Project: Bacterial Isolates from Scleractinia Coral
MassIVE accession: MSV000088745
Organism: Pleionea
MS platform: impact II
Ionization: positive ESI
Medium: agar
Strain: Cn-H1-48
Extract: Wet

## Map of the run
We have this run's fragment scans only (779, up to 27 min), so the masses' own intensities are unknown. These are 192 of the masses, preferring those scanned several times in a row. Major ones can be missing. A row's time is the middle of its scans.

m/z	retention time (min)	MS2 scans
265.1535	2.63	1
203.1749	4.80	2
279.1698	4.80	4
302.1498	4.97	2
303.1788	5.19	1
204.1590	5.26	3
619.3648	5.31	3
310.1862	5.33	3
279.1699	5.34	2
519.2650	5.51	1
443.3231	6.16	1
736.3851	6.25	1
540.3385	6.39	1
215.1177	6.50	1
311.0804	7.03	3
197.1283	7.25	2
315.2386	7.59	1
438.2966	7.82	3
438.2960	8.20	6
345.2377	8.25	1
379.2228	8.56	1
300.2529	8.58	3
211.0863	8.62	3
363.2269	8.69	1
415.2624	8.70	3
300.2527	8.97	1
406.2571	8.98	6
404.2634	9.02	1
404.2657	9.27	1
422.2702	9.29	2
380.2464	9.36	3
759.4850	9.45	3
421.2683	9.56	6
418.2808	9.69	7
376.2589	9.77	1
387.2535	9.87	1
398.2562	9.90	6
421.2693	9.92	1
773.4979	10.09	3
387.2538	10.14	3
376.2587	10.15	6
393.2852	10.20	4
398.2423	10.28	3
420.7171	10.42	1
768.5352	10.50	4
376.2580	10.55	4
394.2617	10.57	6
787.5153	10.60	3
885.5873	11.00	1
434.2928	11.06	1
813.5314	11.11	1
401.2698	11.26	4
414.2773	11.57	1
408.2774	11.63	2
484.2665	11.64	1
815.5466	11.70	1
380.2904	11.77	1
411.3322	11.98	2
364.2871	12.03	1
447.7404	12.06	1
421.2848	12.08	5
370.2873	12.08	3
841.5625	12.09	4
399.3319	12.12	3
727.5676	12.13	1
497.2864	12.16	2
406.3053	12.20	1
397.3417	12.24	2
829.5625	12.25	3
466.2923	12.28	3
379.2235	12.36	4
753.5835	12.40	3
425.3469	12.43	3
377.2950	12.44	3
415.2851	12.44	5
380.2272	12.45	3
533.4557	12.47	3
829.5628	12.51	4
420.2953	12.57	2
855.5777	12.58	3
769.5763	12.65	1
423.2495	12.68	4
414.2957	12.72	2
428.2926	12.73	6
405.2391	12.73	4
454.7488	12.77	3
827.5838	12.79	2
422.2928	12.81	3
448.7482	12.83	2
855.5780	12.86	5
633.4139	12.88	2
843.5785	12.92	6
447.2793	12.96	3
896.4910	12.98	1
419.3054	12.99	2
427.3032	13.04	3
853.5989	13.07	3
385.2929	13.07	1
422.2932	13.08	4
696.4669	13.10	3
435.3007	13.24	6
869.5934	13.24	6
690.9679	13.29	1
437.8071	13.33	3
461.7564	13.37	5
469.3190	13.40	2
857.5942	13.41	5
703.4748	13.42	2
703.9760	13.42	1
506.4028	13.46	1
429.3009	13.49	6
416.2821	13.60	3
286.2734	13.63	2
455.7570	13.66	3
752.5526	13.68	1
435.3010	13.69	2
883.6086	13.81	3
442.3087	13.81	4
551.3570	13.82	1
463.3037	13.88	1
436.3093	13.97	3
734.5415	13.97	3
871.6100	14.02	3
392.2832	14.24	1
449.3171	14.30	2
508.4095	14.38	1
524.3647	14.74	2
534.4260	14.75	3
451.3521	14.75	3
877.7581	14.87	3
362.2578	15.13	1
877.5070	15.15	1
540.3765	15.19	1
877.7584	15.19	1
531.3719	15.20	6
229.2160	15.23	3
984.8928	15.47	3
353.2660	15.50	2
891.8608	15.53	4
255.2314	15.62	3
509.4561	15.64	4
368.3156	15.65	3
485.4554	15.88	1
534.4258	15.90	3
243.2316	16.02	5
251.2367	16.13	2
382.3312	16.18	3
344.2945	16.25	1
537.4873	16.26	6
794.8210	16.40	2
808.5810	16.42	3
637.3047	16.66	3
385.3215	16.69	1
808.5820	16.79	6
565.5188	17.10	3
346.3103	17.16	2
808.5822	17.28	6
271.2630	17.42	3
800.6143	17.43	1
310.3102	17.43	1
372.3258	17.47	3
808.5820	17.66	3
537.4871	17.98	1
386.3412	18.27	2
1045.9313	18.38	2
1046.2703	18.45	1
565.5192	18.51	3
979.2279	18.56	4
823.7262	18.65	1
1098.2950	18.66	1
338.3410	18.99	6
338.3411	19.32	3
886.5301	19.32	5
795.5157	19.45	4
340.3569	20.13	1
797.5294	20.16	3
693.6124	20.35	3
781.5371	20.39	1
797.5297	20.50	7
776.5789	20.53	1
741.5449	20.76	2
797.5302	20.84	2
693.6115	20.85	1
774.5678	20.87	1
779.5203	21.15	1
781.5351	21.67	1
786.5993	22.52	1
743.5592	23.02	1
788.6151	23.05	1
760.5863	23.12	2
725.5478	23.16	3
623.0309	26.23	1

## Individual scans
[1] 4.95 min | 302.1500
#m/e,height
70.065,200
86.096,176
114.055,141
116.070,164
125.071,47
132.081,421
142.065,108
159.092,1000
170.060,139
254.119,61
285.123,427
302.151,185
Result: [M+H]+ of C16H19N3O3; probably trp-pro, NC(Cc1c[nH]c2ccccc12)C(=O)N1CCCC1C(=O)O or a near isomer. Class: Carboxylic acids and derivatives.
Peaks: 70.065 C4H8N+; 86.096 C5H12N+; 114.055 C5H8NO2+; 116.070 C5H10NO2+; 125.071 C6H9N2O+; 132.081 C9H10N+; 142.065 C10H8N+; 159.092 C10H11N2+; 170.060 C11H8NO+; 285.123 C16H17N2O3+ (NH3 lost); 302.151 C16H20N3O3+ precursor

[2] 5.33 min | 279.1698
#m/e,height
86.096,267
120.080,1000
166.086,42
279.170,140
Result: [M+H]+ of C15H22N2O3; a weak lead is H-Phe-Leu-OH, CC(C)CC(NC(=O)C(N)Cc1ccccc1)C(=O)O or something close to it. Class: Carboxylic acids and derivatives.
Peaks: 86.096 C5H12N+; 120.080 C8H10N+; 166.086 C9H12NO2+; 279.170 C15H23N2O3+ precursor

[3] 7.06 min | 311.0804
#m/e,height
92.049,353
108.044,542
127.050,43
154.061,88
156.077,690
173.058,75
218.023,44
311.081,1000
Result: [M+H]+ of Sulfadimethoxine (C12H14N4O4S); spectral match. COc1cc(NS(=O)(=O)c2ccc(N)cc2)nc(OC)n1. Compound class: Benzenoids > Benzene and substituted derivatives.
Peaks: 92.049 C6H6N+; 108.044 C6H6NO+; 127.050 C5H7N2O2+; 154.061 C6H8N3O2+; 156.077 C6H10N3O2+; 173.058 C9H7N3O+•; 218.023 C6H8N3O4S+ (C6H7N lost); 311.081 C12H15N4O4S+ precursor

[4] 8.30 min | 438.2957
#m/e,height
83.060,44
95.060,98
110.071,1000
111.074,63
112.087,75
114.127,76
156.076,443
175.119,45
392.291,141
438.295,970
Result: C23H40N3O5+; most likely C23H39N3O5 as [M+H]+. No structure assigned. Class: Carboxylic acids and derivatives.
Chance of each structure for C23H39N3O5 [M+H]+: O=C(O)CCCCCCCCCCCCCCCC(=O)NC(Cc1cnc[nH]1)C(=O)O (in silico): 12%; CCCCCCCCOC(=O)CCCCCCCC(=O)NC(Cc1cnc[nH]1)C(=O)O (in silico): 4%; something else: 84%
Peaks: 83.060 C4H7N2+; 95.060 C5H7N2+; 110.071 C5H8N3+; 112.087 C5H10N3+; 114.127 C7H16N+; 156.076 C6H10N3O2+; 392.291 C22H38N3O3+ (CH2O2 lost); 438.295 C23H40N3O5+ precursor

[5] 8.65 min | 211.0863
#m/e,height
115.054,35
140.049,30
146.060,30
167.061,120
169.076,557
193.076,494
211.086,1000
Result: Best structure, with high confidence: 1-acetyl beta carboline, CC(=O)c1nccc2c1[nH]c1ccccc12 (C13H10N2O, [M+H]+). Class: Harmala alkaloids.
Chance of each structure for C13H10N2O [M+H]+: 1-acetyl beta carboline, CC(=O)c1nccc2c1[nH]c1ccccc12: 92%; something else: 8%
Peaks: 115.054 C9H7+ (C4H4N2O lost); 140.049 C10H6N+ (C3H5NO lost); 146.060 C9H8NO+ (C4H3N lost); 167.061 C11H7N2+ (C2H4O lost); 169.076 C11H9N2+ (C2H2O lost); 193.076 C13H9N2+ (H2O lost); 211.086 C13H11N2O+ precursor

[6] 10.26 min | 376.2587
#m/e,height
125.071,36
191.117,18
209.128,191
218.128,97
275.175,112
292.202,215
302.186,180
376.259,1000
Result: [M+H]+ of C21H33N3O3; best candidate, uncertain: CC(C)(C)C(=O)Nc1cc(NC(=O)C(C)(C)C)cc(NC(=O)C(C)(C)C)c1. Class: Benzene and substituted derivatives.
Chance of each structure for C21H33N3O3 [M+H]+: CC(C)(C)C(=O)Nc1cc(NC(=O)C(C)(C)C)cc(NC(=O)C(C)(C)C)c1: 69%; something else: 31%
Peaks: 125.071 C6H9N2O+; 191.117 C11H15N2O+; 209.128 C11H17N2O2+; 218.128 C12H16N3O+; 275.175 C16H23N2O2+; 292.202 C16H26N3O2+ (C5H8O lost); 302.186 C17H24N3O2+ (C4H10O lost); 376.259 C21H34N3O3+ precursor

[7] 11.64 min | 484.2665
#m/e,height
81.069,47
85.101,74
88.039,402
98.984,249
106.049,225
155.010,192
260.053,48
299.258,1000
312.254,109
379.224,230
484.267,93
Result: A weak lead: LPS 15:0, C21H42NO9P, [M+H]+.
Peaks: 81.069 C6H9+; 85.101 C6H13+; 88.039 C3H6NO2+; 98.984 H4O4P+; 106.049 C3H8NO3+; 155.010 C3H8O5P+; 260.053 C6H15NO8P+; 299.258 C18H35O3+; 312.254 C18H34NO3+; 379.224 C18H36O6P+; 484.267 C21H43NO9P+ precursor

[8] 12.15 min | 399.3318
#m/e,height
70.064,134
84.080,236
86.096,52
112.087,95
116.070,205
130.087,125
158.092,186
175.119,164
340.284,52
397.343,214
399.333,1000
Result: [M+H]+ of C21H42N4O3; a weak lead is CCCCCCCCCCCCCCCC(=O)NC(CCN=C(N)N)C(=O)O or something close to it. Class: Carboxylic acids and derivatives.
Peaks: 70.064 C4H8N+; 84.080 C5H10N+; 86.096 C5H12N+; 112.087 C5H10N3+; 116.070 C5H10NO2+; 158.092 C6H12N3O2+; 175.119 C6H15N4O2+; 340.284 C20H38NO3+ (CH5N3 lost); 399.333 C21H43N4O3+ precursor

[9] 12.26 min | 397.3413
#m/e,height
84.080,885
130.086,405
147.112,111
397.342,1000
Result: Probably FA 17:1 amide of lysine, C23H44N2O3, as [M+H]+.
Peaks: 84.080 C5H10N+; 130.086 C6H12NO2+; 147.112 C6H15N2O2+; 397.342 C23H45N2O3+ precursor

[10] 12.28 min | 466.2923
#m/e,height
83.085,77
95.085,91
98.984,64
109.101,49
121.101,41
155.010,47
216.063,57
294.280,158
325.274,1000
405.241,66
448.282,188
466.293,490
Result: lysophosphatidylethanolamine; LPE 17:1; C22H44NO7P; [M+H]+.
Peaks: 83.085 C6H11+; 95.085 C7H11+; 98.984 H4O4P+; 109.101 C8H13+; 121.101 C9H13+; 155.010 C3H8O5P+; 216.063 C5H15NO6P+; 294.280 C19H36NO+; 325.274 C20H37O3+; 405.241 C20H38O6P+ (C2H7NO lost); 448.282 C22H43NO6P+ (H2O lost); 466.293 C22H45NO7P+ precursor

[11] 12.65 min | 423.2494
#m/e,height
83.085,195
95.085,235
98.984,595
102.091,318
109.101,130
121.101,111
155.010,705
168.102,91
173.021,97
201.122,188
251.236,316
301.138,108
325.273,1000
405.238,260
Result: A weak lead: LPA 17:1, C20H39O7P, [M+H]+.
Peaks: 83.085 C6H11+; 95.085 C7H11+; 98.984 H4O4P+; 109.101 C8H13+; 121.101 C9H13+; 155.010 C3H8O5P+; 173.021 C3H10O6P+; 251.236 C17H31O+; 325.273 C20H37O3+ (H3PO4 lost); 405.238 C20H38O6P+ (H2O lost)

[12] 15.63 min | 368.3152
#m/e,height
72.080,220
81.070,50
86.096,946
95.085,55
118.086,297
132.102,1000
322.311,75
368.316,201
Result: C22H41NO3, [M+H]+: FA 16:1 amide of leucine or an isomer (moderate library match). Belongs to N-acyl amide.
Peaks: 81.070 C6H9+; 86.096 C5H12N+; 95.085 C7H11+; 132.102 C6H14NO2+; 322.311 C21H40NO+ (CH2O2 lost); 368.316 C22H42NO3+ precursor

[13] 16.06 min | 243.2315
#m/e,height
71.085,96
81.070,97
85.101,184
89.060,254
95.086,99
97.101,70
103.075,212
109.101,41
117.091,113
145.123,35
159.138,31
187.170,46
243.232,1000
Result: [M+H]+ of C15H30O2; probably Pentadecanoic acid, CCCCCCCCCCCCCCC(=O)O or a near isomer. Class: Fatty Acyls.
Chance of each structure for C15H30O2 [M+H]+: Pentadecanoic acid, CCCCCCCCCCCCCCC(=O)O: 38%; Methyl tetradecanoate, CCCCCCCCCCCCCC(=O)OC: 7%; something else: 55%
Peaks: 71.085 C5H11+; 81.070 C6H9+; 85.101 C6H13+; 95.086 C7H11+; 97.101 C7H13+; 103.075 C5H11O2+; 109.101 C8H13+; 117.091 C6H13O2+; 145.123 C8H17O2+ (C7H14 lost); 159.138 C9H19O2+ (C6H12 lost); 187.170 C11H23O2+ (C4H8 lost); 243.232 C15H31O2+ precursor

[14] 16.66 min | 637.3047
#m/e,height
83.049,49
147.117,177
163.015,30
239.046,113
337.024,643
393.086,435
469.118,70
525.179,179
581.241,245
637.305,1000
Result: [M+H]+ of C33H50O8P2; best candidate, uncertain: CC(C)(C)c1ccc(OP2(=O)OCC3(CO2)COP(=O)(Oc2ccc(C(C)(C)C)cc2C(C)(C)C)OC3)c(C(C)(C)C)c1.
Chance of each structure for C33H50O8P2 [M+H]+: CC(C)(C)c1ccc(OP2(=O)OCC3(CO2)COP(=O)(Oc2ccc(C(C)(C)C)cc2C(C)(C)C)OC3)c(C(C)(C)C)c1: 64%; something else: 36%
Peaks: 83.049 C5H7O+; 147.117 C11H15+; 163.015 C5H8O4P+; 239.046 C11H12O4P+; 393.086 C15H23O8P2+; 469.118 C21H27O8P2+; 525.179 C25H35O8P2+; 581.241 C29H43O8P2+ (C4H8 lost); 637.305 C33H51O8P2+ precursor

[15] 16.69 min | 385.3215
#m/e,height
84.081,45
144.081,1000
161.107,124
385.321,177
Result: [M+H]+ of C25H40N2O; probably tryptamine-C15:0, CCCCCCCCCCCCCCC(=O)NCCc1c[nH]c2ccccc12 or a near isomer. Class: Indoles and derivatives.
Chance of each structure for C25H40N2O [M+H]+: tryptamine-C15:0, CCCCCCCCCCCCCCC(=O)NCCc1c[nH]c2ccccc12: 17%; something else: 83%
Peaks: 84.081 C5H10N+; 144.081 C10H10N+; 161.107 C10H13N2+; 385.321 C25H41N2O+ precursor

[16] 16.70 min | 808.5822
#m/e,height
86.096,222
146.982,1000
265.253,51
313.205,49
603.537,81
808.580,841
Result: C44H84NNaO8P+; most likely C44H84NO8P as [M+Na]+. No structure assigned. Class: Glycerophospholipids.
Peaks: 86.096 C5H12N+; 146.982 C2H5NaO4P+; 265.253 C18H33O+; 808.580 C44H84NNaO8P+ precursor

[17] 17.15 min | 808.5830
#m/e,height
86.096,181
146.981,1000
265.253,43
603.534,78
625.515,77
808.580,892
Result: C44H84NNaO8P+; most likely C44H84NO8P as [M+Na]+. No structure assigned. Class: Glycerophospholipids.
Peaks: 86.096 C5H12N+; 146.981 C2H5NaO4P+; 265.253 C18H33O+; 808.580 C44H84NNaO8P+ precursor

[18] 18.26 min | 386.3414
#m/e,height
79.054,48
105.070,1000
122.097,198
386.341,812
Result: A weak lead: FA 18:1 amide of phenethylamine, C26H43NO, [M+H]+.
Peaks: 79.054 C6H7+; 105.070 C8H9+; 122.097 C8H12N+; 386.341 C26H44NO+ precursor

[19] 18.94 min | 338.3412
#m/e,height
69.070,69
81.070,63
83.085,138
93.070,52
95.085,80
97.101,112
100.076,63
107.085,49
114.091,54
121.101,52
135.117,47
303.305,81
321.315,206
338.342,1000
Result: [M+H]+ of FA 22:1 amide, C22H43NO; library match, given at the level the spectrum supports. Class: fatty acid amide.
Peaks: 69.070 C5H9+; 81.070 C6H9+; 83.085 C6H11+; 93.070 C7H9+; 95.085 C7H11+; 97.101 C7H13+; 100.076 C5H10NO+; 107.085 C8H11+; 114.091 C6H12NO+; 121.101 C9H13+; 135.117 C10H15+; 303.305 C22H39+ (H2O + NH3 lost); 321.315 C22H41O+ (NH3 lost); 338.342 C22H44NO+ precursor

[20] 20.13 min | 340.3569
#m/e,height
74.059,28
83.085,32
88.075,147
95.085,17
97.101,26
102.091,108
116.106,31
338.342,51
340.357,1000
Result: [M+H]+ of C22H45NO; a weak lead is Docosanamide, CCCCCCCCCCCCCCCCCCCCCC(N)=O or something close to it. Class: Fatty Acyls.
Peaks: 74.059 C3H8NO+; 83.085 C6H11+; 88.075 C4H10NO+; 95.085 C7H11+; 97.101 C7H13+; 102.091 C5H12NO+; 116.106 C6H14NO+; 340.357 C22H46NO+ precursor

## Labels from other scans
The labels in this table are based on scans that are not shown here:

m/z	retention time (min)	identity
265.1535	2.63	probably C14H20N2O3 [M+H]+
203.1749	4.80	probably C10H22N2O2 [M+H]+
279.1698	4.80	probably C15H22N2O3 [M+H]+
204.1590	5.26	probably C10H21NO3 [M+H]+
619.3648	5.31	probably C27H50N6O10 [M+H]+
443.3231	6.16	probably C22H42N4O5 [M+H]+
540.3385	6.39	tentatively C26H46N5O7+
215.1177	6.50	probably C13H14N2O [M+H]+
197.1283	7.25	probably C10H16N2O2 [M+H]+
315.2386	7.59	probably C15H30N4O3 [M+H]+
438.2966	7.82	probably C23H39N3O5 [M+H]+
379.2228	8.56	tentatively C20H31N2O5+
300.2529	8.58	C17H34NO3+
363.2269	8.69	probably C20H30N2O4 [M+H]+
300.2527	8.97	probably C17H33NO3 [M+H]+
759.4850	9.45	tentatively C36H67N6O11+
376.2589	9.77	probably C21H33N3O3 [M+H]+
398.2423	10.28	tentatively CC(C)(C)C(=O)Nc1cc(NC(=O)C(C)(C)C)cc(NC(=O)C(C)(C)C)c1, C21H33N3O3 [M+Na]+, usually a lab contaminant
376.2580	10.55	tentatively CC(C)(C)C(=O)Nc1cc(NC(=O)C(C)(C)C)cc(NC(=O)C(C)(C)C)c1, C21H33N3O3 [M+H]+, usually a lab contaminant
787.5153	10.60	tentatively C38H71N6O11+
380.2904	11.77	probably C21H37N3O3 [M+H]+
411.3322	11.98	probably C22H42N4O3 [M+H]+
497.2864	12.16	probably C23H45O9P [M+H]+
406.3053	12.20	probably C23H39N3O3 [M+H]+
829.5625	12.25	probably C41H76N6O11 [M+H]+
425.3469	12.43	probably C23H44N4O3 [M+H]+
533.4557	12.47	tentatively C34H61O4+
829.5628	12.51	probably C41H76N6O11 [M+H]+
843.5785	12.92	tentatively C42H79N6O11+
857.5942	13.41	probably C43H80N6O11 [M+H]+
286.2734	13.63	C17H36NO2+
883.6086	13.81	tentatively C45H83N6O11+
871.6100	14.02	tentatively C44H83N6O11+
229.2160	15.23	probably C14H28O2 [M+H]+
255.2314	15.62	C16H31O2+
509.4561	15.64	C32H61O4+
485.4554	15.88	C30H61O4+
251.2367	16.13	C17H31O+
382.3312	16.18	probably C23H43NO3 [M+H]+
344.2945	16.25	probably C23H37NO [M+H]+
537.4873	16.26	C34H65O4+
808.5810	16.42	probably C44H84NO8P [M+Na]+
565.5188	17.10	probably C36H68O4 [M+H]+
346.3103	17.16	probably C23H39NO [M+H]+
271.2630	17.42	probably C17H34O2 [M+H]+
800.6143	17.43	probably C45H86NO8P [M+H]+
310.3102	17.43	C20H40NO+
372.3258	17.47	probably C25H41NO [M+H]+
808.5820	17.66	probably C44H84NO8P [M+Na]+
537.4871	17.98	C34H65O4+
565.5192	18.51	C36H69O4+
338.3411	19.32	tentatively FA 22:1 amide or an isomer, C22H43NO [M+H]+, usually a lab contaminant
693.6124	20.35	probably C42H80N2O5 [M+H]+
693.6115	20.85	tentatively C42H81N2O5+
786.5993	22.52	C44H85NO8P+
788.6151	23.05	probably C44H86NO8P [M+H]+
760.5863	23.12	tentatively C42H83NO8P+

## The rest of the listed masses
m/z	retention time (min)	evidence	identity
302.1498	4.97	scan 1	likely trp-pro or an isomer, C16H19N3O3 [M+H]+
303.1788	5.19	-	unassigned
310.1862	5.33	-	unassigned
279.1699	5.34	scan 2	tentatively H-Phe-Leu-OH or an isomer, C15H22N2O3 [M+H]+
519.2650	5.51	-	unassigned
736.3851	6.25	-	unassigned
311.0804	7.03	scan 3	putatively Sulfadimethoxine, C12H14N4O4S [M+H]+, often an added standard
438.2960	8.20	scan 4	probably C23H39N3O5 [M+H]+
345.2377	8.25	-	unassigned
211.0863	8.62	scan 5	1-acetyl beta carboline, C13H10N2O [M+H]+
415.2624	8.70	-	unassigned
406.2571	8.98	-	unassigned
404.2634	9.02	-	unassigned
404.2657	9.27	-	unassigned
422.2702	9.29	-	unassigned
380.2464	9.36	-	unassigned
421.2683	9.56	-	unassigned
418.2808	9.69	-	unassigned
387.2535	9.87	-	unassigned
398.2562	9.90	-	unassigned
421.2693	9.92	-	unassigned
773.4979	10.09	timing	probably [2M+Na]+ of the molecule that gives 376.2587 (C21H33N3O3), usually a lab contaminant
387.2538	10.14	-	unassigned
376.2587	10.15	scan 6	tentatively CC(C)(C)C(=O)Nc1cc(NC(=O)C(C)(C)C)cc(NC(=O)C(C)(C)C)c1, C21H33N3O3 [M+H]+, usually a lab contaminant
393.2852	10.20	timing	probably [M+NH4]+ of the molecule that gives 376.2587 (C21H33N3O3), usually a lab contaminant
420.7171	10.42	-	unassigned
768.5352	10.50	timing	probably [2M+NH4]+ of the molecule that gives 376.2580 (C21H33N3O3), usually a lab contaminant
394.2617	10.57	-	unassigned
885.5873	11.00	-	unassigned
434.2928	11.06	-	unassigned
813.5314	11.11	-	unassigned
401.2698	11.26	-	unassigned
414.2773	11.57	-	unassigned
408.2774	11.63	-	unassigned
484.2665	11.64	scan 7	tentatively LPS 15:0, C21H42NO9P [M+H]+
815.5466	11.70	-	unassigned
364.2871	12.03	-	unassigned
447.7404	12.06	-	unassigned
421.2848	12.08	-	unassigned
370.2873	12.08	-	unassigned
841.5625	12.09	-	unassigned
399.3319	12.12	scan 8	tentatively CCCCCCCCCCCCCCCC(=O)NC(CCN=C(N)N)C(=O)O or an isomer, C21H42N4O3 [M+H]+
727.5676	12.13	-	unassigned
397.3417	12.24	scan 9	likely FA 17:1 amide of lysine, C23H44N2O3 [M+H]+
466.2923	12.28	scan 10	LPE 17:1, C22H44NO7P [M+H]+
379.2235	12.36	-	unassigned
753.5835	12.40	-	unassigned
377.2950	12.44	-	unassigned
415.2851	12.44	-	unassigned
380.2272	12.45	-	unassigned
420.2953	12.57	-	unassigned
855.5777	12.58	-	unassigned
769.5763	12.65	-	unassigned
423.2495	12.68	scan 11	tentatively LPA 17:1, C20H39O7P [M+H]+
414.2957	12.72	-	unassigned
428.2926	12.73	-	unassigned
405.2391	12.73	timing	probably [M+H-H2O]+ of the molecule that gives 423.2495 (tentatively LPA 17:1)
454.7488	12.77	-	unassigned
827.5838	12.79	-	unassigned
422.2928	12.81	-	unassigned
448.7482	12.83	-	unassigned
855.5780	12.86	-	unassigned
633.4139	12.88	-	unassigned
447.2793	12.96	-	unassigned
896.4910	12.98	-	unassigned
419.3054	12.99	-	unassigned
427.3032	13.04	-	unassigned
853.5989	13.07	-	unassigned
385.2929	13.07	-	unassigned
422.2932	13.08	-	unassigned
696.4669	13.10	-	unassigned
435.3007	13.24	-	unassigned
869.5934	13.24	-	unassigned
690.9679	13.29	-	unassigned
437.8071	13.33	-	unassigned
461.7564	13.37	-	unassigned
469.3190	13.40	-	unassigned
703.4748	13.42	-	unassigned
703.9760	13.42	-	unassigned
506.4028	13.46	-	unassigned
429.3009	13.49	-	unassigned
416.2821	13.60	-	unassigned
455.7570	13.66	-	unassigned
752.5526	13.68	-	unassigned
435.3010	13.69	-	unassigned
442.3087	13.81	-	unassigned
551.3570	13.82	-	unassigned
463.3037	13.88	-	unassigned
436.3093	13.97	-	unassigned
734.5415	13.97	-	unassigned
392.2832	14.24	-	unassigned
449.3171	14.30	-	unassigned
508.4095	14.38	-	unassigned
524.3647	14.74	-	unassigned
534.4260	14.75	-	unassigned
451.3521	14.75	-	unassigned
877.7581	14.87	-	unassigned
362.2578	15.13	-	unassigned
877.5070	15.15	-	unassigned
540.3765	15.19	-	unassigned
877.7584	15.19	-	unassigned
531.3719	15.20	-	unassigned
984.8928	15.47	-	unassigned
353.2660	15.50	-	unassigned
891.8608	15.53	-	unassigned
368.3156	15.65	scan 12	tentatively FA 16:1 amide of leucine or an isomer, C22H41NO3 [M+H]+
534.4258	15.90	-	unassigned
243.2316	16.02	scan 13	likely Pentadecanoic acid or an isomer, C15H30O2 [M+H]+
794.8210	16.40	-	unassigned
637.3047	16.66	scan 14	tentatively CC(C)(C)c1ccc(OP2(=O)OCC3(CO2)COP(=O)(Oc2ccc(C(C)(C)C)cc2C(C)(C)C)OC3)c(C(C)(C)C)c1, C33H50O8P2 [M+H]+, usually a lab contaminant
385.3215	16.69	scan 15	likely tryptamine-C15:0 or an isomer, C25H40N2O [M+H]+
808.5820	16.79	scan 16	probably C44H84NO8P [M+Na]+
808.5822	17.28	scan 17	probably C44H84NO8P [M+Na]+
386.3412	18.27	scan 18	tentatively FA 18:1 amide of phenethylamine, C26H43NO [M+H]+
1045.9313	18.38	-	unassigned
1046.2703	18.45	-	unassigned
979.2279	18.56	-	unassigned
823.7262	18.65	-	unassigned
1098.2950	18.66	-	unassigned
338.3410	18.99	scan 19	putatively FA 22:1 amide, C22H43NO [M+H]+, usually a lab contaminant
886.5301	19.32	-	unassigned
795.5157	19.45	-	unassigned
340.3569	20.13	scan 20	tentatively Docosanamide or an isomer, C22H45NO [M+H]+, usually a lab contaminant
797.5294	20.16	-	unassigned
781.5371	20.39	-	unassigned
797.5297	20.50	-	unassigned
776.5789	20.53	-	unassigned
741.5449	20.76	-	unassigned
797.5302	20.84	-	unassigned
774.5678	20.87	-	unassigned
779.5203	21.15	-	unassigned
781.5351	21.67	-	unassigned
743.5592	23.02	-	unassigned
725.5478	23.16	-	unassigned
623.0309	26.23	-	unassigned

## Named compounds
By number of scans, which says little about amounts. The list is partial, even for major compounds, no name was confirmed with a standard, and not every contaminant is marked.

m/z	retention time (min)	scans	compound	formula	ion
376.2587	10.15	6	tentatively CC(C)(C)C(=O)Nc1cc(NC(=O)C(C)(C)C)cc(NC(=O)C(C)(C)C)c1, usually a lab contaminant	C21H33N3O3	[M+H]+
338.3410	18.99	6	putatively FA 22:1 amide, usually a lab contaminant	C22H43NO	[M+H]+
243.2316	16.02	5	likely Pentadecanoic acid or an isomer	C15H30O2	[M+H]+
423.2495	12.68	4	tentatively LPA 17:1	C20H39O7P	[M+H]+
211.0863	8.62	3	1-acetyl beta carboline	C13H10N2O	[M+H]+
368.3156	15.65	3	tentatively FA 16:1 amide of leucine or an isomer	C22H41NO3	[M+H]+
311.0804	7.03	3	putatively Sulfadimethoxine, often an added standard	C12H14N4O4S	[M+H]+
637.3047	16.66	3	tentatively CC(C)(C)c1ccc(OP2(=O)OCC3(CO2)COP(=O)(Oc2ccc(C(C)(C)C)cc2C(C)(C)C)OC3)c(C(C)(C)C)c1, usually a lab contaminant	C33H50O8P2	[M+H]+
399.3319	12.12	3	tentatively CCCCCCCCCCCCCCCC(=O)NC(CCN=C(N)N)C(=O)O or an isomer	C21H42N4O3	[M+H]+
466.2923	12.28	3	LPE 17:1	C22H44NO7P	[M+H]+
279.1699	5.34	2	tentatively H-Phe-Leu-OH or an isomer	C15H22N2O3	[M+H]+
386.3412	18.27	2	tentatively FA 18:1 amide of phenethylamine	C26H43NO	[M+H]+
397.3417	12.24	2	likely FA 17:1 amide of lysine	C23H44N2O3	[M+H]+
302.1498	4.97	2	likely trp-pro or an isomer	C16H19N3O3	[M+H]+
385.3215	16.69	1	likely tryptamine-C15:0 or an isomer	C25H40N2O	[M+H]+
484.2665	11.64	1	tentatively LPS 15:0	C21H42NO9P	[M+H]+
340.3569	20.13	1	tentatively Docosanamide or an isomer, usually a lab contaminant	C22H45NO	[M+H]+